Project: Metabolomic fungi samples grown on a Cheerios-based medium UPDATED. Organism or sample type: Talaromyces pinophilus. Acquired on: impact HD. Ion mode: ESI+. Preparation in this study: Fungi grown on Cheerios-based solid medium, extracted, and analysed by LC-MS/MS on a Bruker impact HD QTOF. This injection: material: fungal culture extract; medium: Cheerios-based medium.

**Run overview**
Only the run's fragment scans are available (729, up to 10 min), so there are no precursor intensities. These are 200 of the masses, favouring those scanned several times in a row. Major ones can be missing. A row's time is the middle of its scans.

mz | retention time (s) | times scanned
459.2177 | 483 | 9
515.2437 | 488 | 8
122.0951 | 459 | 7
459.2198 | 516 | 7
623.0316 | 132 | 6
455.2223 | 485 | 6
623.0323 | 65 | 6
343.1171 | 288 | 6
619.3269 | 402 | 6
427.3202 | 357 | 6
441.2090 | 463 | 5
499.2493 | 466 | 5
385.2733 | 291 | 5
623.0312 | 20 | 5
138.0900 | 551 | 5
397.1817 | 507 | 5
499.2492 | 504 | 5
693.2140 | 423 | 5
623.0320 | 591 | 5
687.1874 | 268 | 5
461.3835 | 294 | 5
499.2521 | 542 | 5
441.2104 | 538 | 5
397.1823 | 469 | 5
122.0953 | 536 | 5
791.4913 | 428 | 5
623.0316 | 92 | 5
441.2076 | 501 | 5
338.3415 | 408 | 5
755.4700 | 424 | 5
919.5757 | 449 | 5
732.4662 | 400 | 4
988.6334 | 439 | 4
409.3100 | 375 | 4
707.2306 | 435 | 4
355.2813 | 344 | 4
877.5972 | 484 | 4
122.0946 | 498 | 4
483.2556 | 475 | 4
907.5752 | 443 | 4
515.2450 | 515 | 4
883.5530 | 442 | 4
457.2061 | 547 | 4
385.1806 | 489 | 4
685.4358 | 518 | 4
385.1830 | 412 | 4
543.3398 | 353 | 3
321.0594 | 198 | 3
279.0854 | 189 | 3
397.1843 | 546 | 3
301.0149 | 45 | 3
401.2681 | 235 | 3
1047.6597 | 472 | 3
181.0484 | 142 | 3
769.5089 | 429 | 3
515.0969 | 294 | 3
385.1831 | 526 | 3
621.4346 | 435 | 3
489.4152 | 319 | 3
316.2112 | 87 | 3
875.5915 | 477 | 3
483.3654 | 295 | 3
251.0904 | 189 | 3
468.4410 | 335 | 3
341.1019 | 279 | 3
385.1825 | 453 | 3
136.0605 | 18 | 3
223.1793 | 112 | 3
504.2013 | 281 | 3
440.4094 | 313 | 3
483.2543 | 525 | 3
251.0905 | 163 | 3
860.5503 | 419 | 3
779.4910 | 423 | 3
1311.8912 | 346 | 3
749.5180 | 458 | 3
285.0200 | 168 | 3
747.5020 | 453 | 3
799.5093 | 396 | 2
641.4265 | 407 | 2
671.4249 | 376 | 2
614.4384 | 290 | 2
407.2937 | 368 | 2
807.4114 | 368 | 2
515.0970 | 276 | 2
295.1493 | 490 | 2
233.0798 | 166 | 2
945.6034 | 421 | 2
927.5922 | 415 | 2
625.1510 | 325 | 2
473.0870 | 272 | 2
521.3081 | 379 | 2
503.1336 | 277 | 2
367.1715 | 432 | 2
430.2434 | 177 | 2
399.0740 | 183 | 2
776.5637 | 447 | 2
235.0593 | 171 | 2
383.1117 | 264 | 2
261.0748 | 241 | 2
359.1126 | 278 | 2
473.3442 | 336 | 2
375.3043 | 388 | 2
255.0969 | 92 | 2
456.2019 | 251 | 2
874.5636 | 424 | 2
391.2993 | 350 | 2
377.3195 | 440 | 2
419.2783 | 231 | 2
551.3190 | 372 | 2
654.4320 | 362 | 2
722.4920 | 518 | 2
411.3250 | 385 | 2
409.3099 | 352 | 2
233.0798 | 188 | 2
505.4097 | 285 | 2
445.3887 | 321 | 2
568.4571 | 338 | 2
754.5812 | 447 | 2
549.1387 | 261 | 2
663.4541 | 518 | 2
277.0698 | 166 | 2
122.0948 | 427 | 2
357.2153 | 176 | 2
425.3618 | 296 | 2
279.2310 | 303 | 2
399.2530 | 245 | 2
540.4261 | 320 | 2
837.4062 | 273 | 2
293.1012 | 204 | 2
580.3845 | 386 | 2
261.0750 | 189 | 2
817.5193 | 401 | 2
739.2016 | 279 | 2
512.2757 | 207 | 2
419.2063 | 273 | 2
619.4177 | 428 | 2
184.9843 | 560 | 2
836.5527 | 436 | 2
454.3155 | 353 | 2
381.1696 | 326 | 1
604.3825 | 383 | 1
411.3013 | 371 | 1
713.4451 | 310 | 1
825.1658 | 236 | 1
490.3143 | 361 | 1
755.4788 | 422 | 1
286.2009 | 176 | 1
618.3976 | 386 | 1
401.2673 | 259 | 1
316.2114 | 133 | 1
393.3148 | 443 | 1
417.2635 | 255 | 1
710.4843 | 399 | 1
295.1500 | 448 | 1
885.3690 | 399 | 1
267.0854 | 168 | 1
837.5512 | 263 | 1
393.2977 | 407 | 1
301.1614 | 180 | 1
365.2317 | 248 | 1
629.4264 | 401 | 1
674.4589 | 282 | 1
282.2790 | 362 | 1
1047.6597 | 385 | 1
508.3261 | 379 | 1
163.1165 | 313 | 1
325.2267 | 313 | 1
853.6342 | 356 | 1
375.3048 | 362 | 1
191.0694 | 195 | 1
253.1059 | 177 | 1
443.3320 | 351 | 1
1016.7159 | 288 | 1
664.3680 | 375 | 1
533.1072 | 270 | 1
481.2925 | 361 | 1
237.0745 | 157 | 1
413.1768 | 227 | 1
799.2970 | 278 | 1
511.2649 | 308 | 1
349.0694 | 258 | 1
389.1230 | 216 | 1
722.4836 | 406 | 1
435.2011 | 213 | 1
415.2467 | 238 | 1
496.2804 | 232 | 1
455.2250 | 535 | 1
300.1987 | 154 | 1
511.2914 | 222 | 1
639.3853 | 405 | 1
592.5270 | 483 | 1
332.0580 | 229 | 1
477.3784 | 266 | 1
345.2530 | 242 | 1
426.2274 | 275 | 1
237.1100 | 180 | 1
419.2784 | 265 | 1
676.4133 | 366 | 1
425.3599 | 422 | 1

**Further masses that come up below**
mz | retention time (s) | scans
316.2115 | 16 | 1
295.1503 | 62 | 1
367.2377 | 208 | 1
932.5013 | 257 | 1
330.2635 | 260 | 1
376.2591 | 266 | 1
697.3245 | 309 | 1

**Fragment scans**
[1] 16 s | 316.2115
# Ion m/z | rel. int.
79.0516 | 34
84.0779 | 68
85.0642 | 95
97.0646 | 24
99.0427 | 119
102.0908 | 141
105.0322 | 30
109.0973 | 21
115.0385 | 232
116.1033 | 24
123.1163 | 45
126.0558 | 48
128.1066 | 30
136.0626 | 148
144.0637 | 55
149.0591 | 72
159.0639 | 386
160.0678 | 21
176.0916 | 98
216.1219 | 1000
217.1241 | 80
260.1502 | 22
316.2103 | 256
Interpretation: [M+H]+ of C16H29NO5; a weak lead is COC(=O)CCC(=O)OCCN1C(C)(C)CC(O)CC1(C)C or something close to it. Confidence 0.52.
Chance of each structure for C16H29NO5 [M+H]+:
- 0.37 COC(=O)CCC(=O)OCCN1C(C)(C)CC(O)CC1(C)C
- 0.06 C=C(CC(=O)OC)OOCCN1C(C)(C)CC(O)CC1(C)C
- 0.03 COC(=O)CCC(=O)OCCN1C(C)(C)CCC(O)C1(C)C
- 0.54 none of these

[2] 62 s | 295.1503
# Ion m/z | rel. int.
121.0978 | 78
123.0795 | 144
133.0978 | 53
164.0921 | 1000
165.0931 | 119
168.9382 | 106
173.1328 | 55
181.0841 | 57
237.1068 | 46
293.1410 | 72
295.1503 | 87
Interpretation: Fragment formulas: 237.1068 C9H13N6O2+, 164.0921 C7H10N5+, 123.0795 C8H11O+. Likely Puromycin aminonucleoside, CN(C)c1ncnc2c1ncn2C1OC(CO)C(N)C1O (C12H18N6O3, [M+H]+). Confidence 0.80.
Chance of each structure for C12H18N6O3 [M+H]+:
- 0.80 Puromycin aminonucleoside, CN(C)c1ncnc2c1ncn2C1OC(CO)C(N)C1O
- 0.05 CN(C)c1ncnc2c1ncn2C1OC(CO)C(O)C1N
- 0.15 none of these

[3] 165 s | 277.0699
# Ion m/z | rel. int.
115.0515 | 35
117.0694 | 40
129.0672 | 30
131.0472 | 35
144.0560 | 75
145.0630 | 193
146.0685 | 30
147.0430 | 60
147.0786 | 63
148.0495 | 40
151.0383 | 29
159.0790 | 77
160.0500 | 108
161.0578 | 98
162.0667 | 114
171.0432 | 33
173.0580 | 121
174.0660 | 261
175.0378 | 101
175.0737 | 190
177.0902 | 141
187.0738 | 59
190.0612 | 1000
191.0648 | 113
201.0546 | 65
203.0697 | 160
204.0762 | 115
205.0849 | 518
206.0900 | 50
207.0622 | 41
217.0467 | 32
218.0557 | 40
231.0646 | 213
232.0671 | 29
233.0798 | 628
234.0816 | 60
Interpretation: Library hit: COc1cc(O)c2c(c1)C1(OC2=O)C(=O)C(=O)CC1C; C14H12O6; [M+H]+. A positional isomer or stereoisomer could give the same spectrum.

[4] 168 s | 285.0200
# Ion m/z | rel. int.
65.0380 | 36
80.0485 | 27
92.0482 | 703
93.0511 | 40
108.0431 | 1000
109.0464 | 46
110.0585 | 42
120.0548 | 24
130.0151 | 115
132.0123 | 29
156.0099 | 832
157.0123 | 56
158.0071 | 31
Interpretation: Assigned product ions: 156.0099 C6H6NO2S+, 108.0431 C6H6NO+, 92.0482 C6H6N+. Neutral formula C10H9ClN4O2S ([M+H]+); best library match Sulfachloropyridazine, SMILES Nc1ccc(S(=O)(=O)Nc2ccc(Cl)nn2)cc1. No standard was run, so an isomer is possible.

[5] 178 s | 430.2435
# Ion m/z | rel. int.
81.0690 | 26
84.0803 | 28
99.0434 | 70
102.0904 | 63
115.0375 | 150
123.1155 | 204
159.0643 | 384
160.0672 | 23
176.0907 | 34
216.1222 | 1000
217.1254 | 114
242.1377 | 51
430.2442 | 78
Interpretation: Likely COC(=O)CCC(=O)OCCN1C(C)(C)CC(OC(=O)CCC(=O)OC)CC1(C)C (C21H35NO8, [M+H]+). Confidence 0.78.
Chance of each structure for C21H35NO8 [M+H]+:
- 0.78 COC(=O)CCC(=O)OCCN1C(C)(C)CC(OC(=O)CCC(=O)OC)CC1(C)C
- 0.22 none of these

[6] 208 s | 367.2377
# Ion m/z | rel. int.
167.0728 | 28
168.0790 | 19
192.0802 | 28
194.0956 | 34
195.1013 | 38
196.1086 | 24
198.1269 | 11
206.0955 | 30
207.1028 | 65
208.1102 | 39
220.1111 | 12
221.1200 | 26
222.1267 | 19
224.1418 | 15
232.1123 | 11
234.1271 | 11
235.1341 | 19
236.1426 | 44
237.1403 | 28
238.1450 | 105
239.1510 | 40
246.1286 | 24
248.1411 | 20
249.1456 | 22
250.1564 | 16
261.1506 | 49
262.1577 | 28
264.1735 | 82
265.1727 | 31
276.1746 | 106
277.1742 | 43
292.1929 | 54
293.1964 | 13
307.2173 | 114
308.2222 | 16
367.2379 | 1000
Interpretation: Fragment formulas: 276.1746 C20H22N+, 264.1735 C19H22N+, 236.1426 C17H18N+, 208.1102 C15H14N+, 206.0955 C15H12N+, 194.0956 C14H12N+. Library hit: Fumigaclavine C; C23H30N2O2; [M+H]+; C=CC(C)(C)c1[nH]c2cccc3c2c1CC1C3C(OC(C)=O)C(C)CN1C.

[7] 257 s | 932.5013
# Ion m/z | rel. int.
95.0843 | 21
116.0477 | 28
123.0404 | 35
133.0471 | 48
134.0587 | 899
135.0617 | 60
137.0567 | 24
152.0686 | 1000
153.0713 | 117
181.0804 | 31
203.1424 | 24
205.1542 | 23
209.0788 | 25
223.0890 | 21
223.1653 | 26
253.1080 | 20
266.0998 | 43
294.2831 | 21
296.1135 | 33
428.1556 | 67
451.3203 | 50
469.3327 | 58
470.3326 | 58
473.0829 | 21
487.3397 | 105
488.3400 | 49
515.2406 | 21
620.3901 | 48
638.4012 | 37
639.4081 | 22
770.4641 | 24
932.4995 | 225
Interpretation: [M+H]+ of C49H73NO16; a weak lead is monodeglucosyl avenacin A-1, CNc1ccccc1C(=O)OC1CC2(C)C(O)CC3(C)C4(C)CCC5C(C)(CO)C(OC6OCC(O)C(O)C6OC6OC(CO)C(O)C(O)C6O)CCC5(C)C4CC4OC43C2CC1(C)C=O or something close to it. Confidence 0.52.
Chance of each structure for C49H73NO16 [M+H]+:
- 0.13 monodeglucosyl avenacin A-1, CNc1ccccc1C(=O)OC1CC2(C)C(O)CC3(C)C4(C)CCC5C(C)(CO)C(OC6OCC(O)C(O)C6OC6OC(CO)C(O)C(O)C6O)CCC5(C)C4CC4OC43C2CC1(C)C=O
- 0.06 CNc1ccccc1C(=O)OC1CC2(C)C(O)CC3(C)C4(C)CCC5C(C)(CO)C(OC6OCC(OC7OC(CO)C(O)C(O)C7O)C(O)C6O)CCC5(C)C4CC4OC43C2CC1(C)C=O
- 0.05 CNc1ccccc1C(=O)OC1CC2(C)C(O)CC3(C)C4(C)CCC5C(C)(C)C(OC6OCC(O)C(O)C6OC6OC(CO)C(O)C(O)C6O)CCC5(C)C4CC4OC43C2(O)CC1(C)C=O (in silico)
- 0.76 none of these

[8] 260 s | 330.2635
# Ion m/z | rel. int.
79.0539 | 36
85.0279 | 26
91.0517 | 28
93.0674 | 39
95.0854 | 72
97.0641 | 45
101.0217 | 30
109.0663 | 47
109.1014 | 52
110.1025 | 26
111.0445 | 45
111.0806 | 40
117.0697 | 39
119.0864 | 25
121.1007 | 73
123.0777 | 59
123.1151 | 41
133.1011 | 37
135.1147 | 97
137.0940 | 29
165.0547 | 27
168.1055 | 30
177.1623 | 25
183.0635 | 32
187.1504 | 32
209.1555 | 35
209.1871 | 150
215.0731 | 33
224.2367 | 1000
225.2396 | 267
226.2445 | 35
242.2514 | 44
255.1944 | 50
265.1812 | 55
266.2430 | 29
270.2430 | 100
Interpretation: Assigned product ions: 224.2367 C15H30N+, 121.1007 C9H13+. [M+H]+ of C18H35NO4; a weak lead is CCCCCCCCCCCCNC(C(=O)O)C(C)OC(C)=O or something close to it. Confidence 0.53.
Chance of each structure for C18H35NO4 [M+H]+:
- 0.35 CCCCCCCCCCCCNC(C(=O)O)C(C)OC(C)=O
- 0.11 CCCCCCCCCCCCCNC(COC(C)=O)C(=O)O
- 0.06 CCCCCCCCCCCCCC(O)C(NC(C)=O)C(=O)O (in silico)
- 0.03 3-acetamido-2-hydroxyhexadecanoic acid, CCCCCCCCCCCCCC(NC(C)=O)C(O)C(=O)O
- 0.45 none of these

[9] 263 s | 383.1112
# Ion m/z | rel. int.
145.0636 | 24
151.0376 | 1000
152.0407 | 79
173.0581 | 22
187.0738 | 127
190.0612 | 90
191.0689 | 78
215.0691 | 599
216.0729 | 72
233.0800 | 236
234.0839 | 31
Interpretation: [M+H]+ of C21H18O7; best candidate, uncertain: mitorubrin, CC=CC1=CC2=CC(=O)C(C)(OC(=O)c3c(C)cc(O)cc3O)C(=O)C2=CO1. Confidence 0.56.
Chance of each structure:
- 0.56 mitorubrin, CC=CC1=CC2=CC(=O)C(C)(OC(=O)c3c(C)cc(O)cc3O)C(=O)C2=CO1 as [M+H]+
- 0.03 Purpurquinone C, CC=CC1=CC2=CC(=O)C(C)(OC(=O)c3c(C)cc(O)cc3O)C(=O)C2(O)CO1 as [M+H-H2O]+
- 0.03 Talaraculone F, Cc1cc(O)cc(O)c1C(=O)OC1C2=COC(C=CCO)=CC2=CC(=O)C1(C)O as [M+H-H2O]+
- 0.38 none of these

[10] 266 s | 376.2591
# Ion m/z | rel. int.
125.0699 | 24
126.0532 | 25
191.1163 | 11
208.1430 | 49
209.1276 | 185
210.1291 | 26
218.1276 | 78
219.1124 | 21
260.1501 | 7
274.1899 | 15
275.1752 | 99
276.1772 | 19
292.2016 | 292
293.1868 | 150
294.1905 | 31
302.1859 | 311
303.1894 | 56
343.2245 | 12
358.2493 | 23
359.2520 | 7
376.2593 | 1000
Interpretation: Likely CC(C)(C)C(=O)Nc1cc(NC(=O)C(C)(C)C)cc(NC(=O)C(C)(C)C)c1 (C21H33N3O3, [M+H]+). Confidence 0.71. Class: Benzene and substituted derivatives.
Chance of each structure for C21H33N3O3 [M+H]+:
- 0.71 CC(C)(C)C(=O)Nc1cc(NC(=O)C(C)(C)C)cc(NC(=O)C(C)(C)C)c1
- 0.29 none of these

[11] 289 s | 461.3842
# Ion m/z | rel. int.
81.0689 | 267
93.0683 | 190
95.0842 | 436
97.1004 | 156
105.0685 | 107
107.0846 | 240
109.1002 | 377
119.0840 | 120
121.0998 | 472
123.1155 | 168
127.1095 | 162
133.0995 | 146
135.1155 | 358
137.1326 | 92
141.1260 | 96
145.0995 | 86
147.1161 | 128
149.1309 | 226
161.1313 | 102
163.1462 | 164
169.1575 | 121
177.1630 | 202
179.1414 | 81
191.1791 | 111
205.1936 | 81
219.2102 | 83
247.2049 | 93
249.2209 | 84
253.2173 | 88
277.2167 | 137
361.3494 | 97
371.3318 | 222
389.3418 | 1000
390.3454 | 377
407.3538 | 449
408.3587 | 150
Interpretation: Peaks explained: 121.0998 C9H13+, 95.0842 C7H11+. Ion C26H53O6+, likely [M+H]+ of C26H52O6; structure open. Confidence 0.90.
Chance of each structure for C26H52O6 [M+H]+:
- 0.11 2,16,17,21-tetrahydroxyhexacosanoic acid, CCCCCC(O)CCCC(O)C(O)CCCCCCCCCCCCCC(O)C(=O)O
- 0.03 [1,2,2,3,3-pentakis(hydroxymethyl)cycloicosyl]methanol, OCC1(CO)CCCCCCCCCCCCCCCCCC(CO)(CO)C1(CO)CO
- 0.86 none of these

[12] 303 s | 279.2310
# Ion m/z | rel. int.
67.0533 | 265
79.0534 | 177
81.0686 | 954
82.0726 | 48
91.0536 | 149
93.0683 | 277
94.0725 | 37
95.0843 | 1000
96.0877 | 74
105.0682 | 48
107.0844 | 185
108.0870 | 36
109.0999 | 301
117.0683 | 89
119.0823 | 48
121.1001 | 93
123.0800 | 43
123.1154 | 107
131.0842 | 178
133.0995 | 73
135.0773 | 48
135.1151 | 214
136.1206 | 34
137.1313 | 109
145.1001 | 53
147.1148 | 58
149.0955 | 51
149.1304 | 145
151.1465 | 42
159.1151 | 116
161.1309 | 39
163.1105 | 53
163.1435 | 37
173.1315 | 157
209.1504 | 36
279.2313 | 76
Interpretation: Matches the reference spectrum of FA 18:3: C18H30O2, ion [M+H]+.

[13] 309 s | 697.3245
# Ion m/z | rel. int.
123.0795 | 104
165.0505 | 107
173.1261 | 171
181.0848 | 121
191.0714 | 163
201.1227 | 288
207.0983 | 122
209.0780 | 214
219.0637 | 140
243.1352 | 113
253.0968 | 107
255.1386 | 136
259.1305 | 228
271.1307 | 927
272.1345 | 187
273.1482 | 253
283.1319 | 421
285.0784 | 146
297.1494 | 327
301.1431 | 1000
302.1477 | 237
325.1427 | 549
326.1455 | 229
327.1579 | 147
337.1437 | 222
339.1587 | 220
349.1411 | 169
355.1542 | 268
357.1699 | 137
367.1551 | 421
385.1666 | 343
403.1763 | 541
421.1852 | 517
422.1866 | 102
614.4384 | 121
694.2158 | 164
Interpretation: Peaks explained: 301.1431 C18H21O4+, 271.1307 C17H19O3+. [M+H]+ of C38H48O12; best candidate, uncertain: Stromemycin, CCCC=CC=CCCc1cc(OC(=O)c2c(CCC=CC=CCCC)cc(O)c(C3OC(CO)C(O)C(O)C3O)c2O)cc(O)c1C(=O)O. Confidence 0.57.
Chance of each structure for C38H48O12 [M+H]+:
- 0.57 Stromemycin, CCCC=CC=CCCc1cc(OC(=O)c2c(CCC=CC=CCCC)cc(O)c(C3OC(CO)C(O)C(O)C3O)c2O)cc(O)c1C(=O)O
- 0.04 CCCC=CC=CCCc1cc(C(=O)O)c(O)cc1OC(=O)c1c(CCC=CC=CCCC)cc(O)c(C2OC(CO)C(O)C(O)C2O)c1O
- 0.39 none of these

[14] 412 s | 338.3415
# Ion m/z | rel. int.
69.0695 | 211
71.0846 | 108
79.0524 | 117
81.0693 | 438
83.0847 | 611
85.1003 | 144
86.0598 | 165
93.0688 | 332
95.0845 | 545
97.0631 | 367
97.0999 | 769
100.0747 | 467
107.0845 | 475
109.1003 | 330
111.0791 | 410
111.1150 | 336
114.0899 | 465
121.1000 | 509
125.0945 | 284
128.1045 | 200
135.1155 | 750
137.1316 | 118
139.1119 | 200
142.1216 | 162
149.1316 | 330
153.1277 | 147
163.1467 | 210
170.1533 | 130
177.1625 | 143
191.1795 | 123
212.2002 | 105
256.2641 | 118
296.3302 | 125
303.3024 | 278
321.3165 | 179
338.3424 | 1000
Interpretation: Fragment formulas: 135.1155 C10H15+, 97.0999 C7H13+. [M+H]+ of FA 22:1 amide, C22H43NO; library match, given at the level the spectrum supports.

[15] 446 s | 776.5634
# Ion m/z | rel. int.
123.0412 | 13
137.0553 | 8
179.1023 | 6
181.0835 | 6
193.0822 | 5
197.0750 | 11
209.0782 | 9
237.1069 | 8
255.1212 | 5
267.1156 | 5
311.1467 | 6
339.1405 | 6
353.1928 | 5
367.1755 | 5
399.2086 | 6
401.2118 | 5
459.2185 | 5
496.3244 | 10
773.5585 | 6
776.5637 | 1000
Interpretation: Probably HexCer 37:3;O3, C43H79NO9, as [M+Na]+. Another ion of the same compound would help confirm this. Confidence 0.88.

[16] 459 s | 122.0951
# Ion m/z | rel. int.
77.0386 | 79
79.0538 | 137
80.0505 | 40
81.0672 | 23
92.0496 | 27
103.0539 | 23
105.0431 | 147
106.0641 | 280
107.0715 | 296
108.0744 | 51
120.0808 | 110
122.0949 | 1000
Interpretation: Ion C8H12N+, likely [M+H]+ of C8H11N; structure open. Confidence 0.89.
Chance of each structure for C8H11N [M+H]+:
- 0.21 2,4,6-Trimethylpyridine, Cc1cc(C)nc(C)c1
- 0.04 3,5-Xylidine, Cc1cc(C)cc(N)c1
- 0.03 2,3-Xylidine, Cc1cccc(N)c1C
- 0.03 2,4-Dimethylaniline, Cc1ccc(N)c(C)c1
- 0.69 none of these

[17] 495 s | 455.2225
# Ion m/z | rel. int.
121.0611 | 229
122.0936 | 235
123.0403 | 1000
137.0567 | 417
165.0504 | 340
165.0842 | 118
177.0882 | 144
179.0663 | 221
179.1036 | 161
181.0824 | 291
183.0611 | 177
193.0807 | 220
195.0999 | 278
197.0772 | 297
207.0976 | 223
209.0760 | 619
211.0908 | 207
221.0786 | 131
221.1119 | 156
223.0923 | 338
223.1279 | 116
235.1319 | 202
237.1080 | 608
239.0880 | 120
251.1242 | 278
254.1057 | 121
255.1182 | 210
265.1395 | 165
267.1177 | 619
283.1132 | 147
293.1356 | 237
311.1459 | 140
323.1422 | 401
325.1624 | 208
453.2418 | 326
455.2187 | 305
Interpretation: Peaks explained: 323.1422 C15H24NaO6+, 267.1177 C12H20NaO5+, 237.1080 C11H18NaO4+, 209.0760 C9H14NaO4+, 165.0504 C7H10NaO3+, 137.0567 C6H10NaO2+. Ion C21H36NaO9+, likely [M+Na]+ of C21H36O9; structure open. Confidence 0.88.

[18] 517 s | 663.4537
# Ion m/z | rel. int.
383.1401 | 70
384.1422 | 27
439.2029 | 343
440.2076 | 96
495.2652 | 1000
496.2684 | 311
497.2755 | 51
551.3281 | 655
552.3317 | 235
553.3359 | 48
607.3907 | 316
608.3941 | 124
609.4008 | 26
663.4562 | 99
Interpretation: Losses: C4H8 (butene) to 607.3907. [M+H]+, C42H63O4P, CC(C)(C)c1cc(C(C)(C)C)ccc1OP(=O)(Oc1ccc(C(C)(C)C)cc1C(C)(C)C)Oc1ccc(C(C)(C)C)cc1C(C)(C)C, Tris(2,4-di-tert-butylphenyl)phosphate [level 2] Isomers are not excluded.

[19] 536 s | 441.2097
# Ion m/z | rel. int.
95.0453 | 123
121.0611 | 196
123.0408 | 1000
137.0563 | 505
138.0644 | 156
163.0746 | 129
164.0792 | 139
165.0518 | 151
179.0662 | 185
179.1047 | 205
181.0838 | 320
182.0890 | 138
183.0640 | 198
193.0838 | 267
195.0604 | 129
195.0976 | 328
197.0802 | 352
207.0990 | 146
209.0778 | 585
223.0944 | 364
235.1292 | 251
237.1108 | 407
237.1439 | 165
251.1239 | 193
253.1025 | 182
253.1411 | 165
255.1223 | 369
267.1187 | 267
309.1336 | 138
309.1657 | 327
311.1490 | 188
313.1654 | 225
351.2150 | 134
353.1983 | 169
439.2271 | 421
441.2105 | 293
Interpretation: Neutral losses: C5H8O4 to 309.1657. Ion C20H34NaO9+, likely [M+Na]+ of C20H34O9; structure open. A better scan would help confirm this. Confidence 0.79.

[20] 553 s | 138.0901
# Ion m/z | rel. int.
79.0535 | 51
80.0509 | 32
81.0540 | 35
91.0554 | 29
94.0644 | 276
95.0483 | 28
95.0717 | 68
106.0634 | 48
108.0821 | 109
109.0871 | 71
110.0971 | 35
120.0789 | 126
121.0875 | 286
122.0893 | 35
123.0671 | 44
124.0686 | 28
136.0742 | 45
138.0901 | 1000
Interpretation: Neutral losses: H2O to 120.0789, CH4O to 106.0634. Ion C8H12NO+, likely [M+H]+ of C8H11NO; structure open. Confidence 0.89.

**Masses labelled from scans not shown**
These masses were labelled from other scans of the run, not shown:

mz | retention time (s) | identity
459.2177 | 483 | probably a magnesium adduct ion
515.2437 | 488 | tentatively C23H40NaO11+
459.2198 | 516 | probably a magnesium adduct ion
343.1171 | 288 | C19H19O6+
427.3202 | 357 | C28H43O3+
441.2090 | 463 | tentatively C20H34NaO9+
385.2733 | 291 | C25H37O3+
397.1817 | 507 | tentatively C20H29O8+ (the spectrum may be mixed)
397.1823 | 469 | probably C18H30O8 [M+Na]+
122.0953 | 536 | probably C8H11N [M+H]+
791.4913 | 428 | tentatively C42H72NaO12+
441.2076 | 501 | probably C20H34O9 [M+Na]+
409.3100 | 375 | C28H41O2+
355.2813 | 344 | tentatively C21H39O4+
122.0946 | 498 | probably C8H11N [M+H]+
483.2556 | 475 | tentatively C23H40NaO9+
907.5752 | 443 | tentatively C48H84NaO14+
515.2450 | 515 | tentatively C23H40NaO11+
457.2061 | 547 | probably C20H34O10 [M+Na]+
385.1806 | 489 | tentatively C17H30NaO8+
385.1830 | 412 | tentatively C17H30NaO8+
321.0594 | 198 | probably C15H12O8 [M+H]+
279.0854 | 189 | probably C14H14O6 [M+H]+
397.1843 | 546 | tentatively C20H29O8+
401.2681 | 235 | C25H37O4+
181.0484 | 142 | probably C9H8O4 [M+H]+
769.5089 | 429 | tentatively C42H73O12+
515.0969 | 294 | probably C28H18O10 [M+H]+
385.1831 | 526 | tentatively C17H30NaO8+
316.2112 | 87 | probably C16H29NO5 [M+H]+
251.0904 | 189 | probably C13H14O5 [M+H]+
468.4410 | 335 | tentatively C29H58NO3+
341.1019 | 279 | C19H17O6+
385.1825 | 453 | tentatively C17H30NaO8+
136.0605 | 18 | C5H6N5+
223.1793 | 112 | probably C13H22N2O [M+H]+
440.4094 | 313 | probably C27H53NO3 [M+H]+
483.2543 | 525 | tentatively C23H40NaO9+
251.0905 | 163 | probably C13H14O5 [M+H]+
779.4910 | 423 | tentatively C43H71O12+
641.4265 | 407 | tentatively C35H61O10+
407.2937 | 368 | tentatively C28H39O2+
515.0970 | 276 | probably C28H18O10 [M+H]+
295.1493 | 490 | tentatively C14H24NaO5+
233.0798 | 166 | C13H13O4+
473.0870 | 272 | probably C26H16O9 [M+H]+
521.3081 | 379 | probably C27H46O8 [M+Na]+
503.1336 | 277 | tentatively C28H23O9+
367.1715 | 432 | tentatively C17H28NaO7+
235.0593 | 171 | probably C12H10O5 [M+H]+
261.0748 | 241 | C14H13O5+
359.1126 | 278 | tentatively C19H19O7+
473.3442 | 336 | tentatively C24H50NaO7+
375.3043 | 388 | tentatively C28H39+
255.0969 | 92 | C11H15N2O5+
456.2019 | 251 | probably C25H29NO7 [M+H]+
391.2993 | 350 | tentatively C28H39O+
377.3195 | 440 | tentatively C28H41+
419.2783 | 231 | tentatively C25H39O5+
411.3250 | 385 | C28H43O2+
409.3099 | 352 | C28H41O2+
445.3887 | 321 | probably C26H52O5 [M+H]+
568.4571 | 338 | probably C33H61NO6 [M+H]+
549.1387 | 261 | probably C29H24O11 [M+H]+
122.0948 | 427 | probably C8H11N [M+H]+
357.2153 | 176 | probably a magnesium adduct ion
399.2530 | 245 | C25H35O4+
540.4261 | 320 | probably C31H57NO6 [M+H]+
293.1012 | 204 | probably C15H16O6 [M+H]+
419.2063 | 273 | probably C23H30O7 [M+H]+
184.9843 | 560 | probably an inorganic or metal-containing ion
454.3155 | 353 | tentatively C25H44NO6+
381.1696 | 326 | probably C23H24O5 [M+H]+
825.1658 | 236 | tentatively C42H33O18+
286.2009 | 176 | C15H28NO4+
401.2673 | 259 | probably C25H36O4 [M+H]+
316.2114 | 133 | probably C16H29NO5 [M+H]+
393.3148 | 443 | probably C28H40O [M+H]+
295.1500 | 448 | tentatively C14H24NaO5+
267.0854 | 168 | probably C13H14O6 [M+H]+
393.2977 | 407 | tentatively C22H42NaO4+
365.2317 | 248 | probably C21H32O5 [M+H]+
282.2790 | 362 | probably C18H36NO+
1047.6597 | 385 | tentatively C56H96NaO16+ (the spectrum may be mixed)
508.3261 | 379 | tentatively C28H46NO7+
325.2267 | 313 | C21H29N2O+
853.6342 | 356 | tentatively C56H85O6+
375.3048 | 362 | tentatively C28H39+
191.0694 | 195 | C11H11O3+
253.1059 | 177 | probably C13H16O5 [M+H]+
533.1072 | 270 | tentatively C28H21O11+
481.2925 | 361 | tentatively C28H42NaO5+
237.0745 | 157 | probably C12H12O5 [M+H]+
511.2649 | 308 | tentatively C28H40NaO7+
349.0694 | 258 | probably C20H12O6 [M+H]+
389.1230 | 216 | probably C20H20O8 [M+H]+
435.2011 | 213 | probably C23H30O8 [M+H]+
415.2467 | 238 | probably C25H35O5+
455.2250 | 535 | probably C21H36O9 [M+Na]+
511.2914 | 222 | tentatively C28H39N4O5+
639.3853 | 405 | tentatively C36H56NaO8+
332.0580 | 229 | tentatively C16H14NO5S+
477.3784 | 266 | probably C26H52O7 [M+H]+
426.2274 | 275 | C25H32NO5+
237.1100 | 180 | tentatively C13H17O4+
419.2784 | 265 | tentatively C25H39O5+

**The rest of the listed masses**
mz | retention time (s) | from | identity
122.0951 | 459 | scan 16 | probably C8H11N [M+H]+
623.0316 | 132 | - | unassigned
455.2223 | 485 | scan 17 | probably C21H36O9 [M+Na]+
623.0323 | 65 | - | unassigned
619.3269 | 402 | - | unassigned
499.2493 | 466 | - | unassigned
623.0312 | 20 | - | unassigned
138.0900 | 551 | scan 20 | probably C8H11NO [M+H]+
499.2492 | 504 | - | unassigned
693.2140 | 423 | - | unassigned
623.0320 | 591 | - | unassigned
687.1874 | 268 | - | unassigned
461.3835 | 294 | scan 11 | probably C26H52O6 [M+H]+
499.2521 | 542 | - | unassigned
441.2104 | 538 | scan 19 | probably C20H34O9 [M+Na]+
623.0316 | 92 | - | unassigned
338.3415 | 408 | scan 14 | putatively FA 22:1 amide, C22H43NO [M+H]+, usually a lab contaminant
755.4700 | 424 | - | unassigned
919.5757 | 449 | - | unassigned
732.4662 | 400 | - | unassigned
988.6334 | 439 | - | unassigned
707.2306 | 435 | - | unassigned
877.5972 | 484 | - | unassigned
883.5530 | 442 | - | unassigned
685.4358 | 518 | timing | probably [M+Na]+ of the molecule that gives 663.4541 (putatively Tris(2,4-di-tert-butylphenyl)phosphate), usually a lab contaminant
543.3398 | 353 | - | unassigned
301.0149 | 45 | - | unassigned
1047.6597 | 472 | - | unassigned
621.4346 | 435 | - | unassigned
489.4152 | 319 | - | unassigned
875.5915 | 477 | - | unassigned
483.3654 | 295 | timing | probably [M+Na]+ of the molecule that gives 461.3835 (C26H52O6)
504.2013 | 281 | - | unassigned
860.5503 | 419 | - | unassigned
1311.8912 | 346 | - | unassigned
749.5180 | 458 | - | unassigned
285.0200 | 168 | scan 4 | putatively Sulfachloropyridazine, C10H9ClN4O2S [M+H]+, often an added standard
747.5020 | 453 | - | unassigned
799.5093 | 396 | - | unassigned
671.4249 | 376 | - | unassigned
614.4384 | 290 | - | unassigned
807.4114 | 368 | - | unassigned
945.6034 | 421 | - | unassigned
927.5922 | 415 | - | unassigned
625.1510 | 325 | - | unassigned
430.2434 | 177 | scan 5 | likely COC(=O)CCC(=O)OCCN1C(C)(C)CC(OC(=O)CCC(=O)OC)CC1(C)C, C21H35NO8 [M+H]+, usually a lab contaminant
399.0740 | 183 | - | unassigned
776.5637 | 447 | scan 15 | likely HexCer 37:3;O3, C43H79NO9 [M+Na]+
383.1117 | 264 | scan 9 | tentatively mitorubrin, C21H18O7 [M+H]+
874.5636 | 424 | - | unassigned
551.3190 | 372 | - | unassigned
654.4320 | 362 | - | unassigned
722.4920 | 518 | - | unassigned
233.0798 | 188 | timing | probably [M+H-H2O]+ of the molecule that gives 251.0904 (C13H14O5)
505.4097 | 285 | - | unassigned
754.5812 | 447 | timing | probably [M+H]+ of the molecule that gives 776.5637 (likely HexCer 37:3;O3)
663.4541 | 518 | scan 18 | putatively Tris(2,4-di-tert-butylphenyl)phosphate, C42H63O4P [M+H]+, usually a lab contaminant
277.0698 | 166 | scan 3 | putatively COc1cc(O)c2c(c1)C1(OC2=O)C(=O)C(=O)CC1C, C14H12O6 [M+H]+
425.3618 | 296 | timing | probably [M+H-2H2O]+ of the molecule that gives 461.3835 (C26H52O6)
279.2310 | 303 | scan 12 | putatively FA 18:3, C18H30O2 [M+H]+
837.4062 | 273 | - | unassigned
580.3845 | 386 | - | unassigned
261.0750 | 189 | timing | probably [M+H-H2O]+ of the molecule that gives 279.0854 (C14H14O6)
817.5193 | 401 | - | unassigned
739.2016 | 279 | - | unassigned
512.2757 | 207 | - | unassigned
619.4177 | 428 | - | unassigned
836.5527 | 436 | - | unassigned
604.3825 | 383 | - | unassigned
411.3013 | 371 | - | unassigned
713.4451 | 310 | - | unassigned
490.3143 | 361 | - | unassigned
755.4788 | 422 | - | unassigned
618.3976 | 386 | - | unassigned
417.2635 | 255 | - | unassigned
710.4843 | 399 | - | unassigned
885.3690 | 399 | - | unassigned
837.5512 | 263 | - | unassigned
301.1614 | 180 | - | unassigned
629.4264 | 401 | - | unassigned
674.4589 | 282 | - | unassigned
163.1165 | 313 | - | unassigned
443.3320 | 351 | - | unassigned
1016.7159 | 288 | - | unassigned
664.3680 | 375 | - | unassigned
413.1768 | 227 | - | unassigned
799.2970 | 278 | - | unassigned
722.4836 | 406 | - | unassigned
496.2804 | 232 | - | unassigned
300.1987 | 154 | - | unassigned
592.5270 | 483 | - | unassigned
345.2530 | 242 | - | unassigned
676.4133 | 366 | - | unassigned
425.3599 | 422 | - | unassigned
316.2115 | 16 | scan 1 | tentatively COC(=O)CCC(=O)OCCN1C(C)(C)CC(O)CC1(C)C or an isomer, C16H29NO5 [M+H]+, usually a lab contaminant
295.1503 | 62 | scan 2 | likely Puromycin aminonucleoside, C12H18N6O3 [M+H]+
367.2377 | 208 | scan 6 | putatively Fumigaclavine C, C23H30N2O2 [M+H]+
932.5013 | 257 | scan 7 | tentatively monodeglucosyl avenacin A-1 or an isomer, C49H73NO16 [M+H]+
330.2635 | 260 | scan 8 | tentatively CCCCCCCCCCCCNC(C(=O)O)C(C)OC(C)=O or an isomer, C18H35NO4 [M+H]+
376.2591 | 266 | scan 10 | likely CC(C)(C)C(=O)Nc1cc(NC(=O)C(C)(C)C)cc(NC(=O)C(C)(C)C)c1, C21H33N3O3 [M+H]+, usually a lab contaminant
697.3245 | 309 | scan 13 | tentatively Stromemycin, C38H48O12 [M+H]+

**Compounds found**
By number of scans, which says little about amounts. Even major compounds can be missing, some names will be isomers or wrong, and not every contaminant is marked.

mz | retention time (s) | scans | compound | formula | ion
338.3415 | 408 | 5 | putatively FA 22:1 amide, usually a lab contaminant | C22H43NO | [M+H]+
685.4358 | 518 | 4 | putatively Tris(2,4-di-tert-butylphenyl)phosphate, usually a lab contaminant | C42H63O4P | probably [M+Na]+
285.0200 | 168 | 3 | putatively Sulfachloropyridazine, often an added standard | C10H9ClN4O2S | [M+H]+
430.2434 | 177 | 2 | likely COC(=O)CCC(=O)OCCN1C(C)(C)CC(OC(=O)CCC(=O)OC)CC1(C)C, usually a lab contaminant | C21H35NO8 | [M+H]+
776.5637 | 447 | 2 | likely HexCer 37:3;O3 | C43H79NO9 | [M+Na]+
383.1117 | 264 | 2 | tentatively mitorubrin | C21H18O7 | [M+H]+
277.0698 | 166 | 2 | putatively COc1cc(O)c2c(c1)C1(OC2=O)C(=O)C(=O)CC1C | C14H12O6 | [M+H]+
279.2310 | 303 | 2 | putatively FA 18:3 | C18H30O2 | [M+H]+
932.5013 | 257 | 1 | tentatively monodeglucosyl avenacin A-1 or an isomer | C49H73NO16 | [M+H]+
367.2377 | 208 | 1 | putatively Fumigaclavine C | C23H30N2O2 | [M+H]+
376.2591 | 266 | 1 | likely CC(C)(C)C(=O)Nc1cc(NC(=O)C(C)(C)C)cc(NC(=O)C(C)(C)C)c1, usually a lab contaminant | C21H33N3O3 | [M+H]+
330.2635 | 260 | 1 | tentatively CCCCCCCCCCCCNC(C(=O)O)C(C)OC(C)=O or an isomer | C18H35NO4 | [M+H]+
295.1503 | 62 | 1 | likely Puromycin aminonucleoside | C12H18N6O3 | [M+H]+
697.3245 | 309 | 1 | tentatively Stromemycin | C38H48O12 | [M+H]+
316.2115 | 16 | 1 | tentatively COC(=O)CCC(=O)OCCN1C(C)(C)CC(O)CC1(C)C or an isomer, usually a lab contaminant | C16H29NO5 | [M+H]+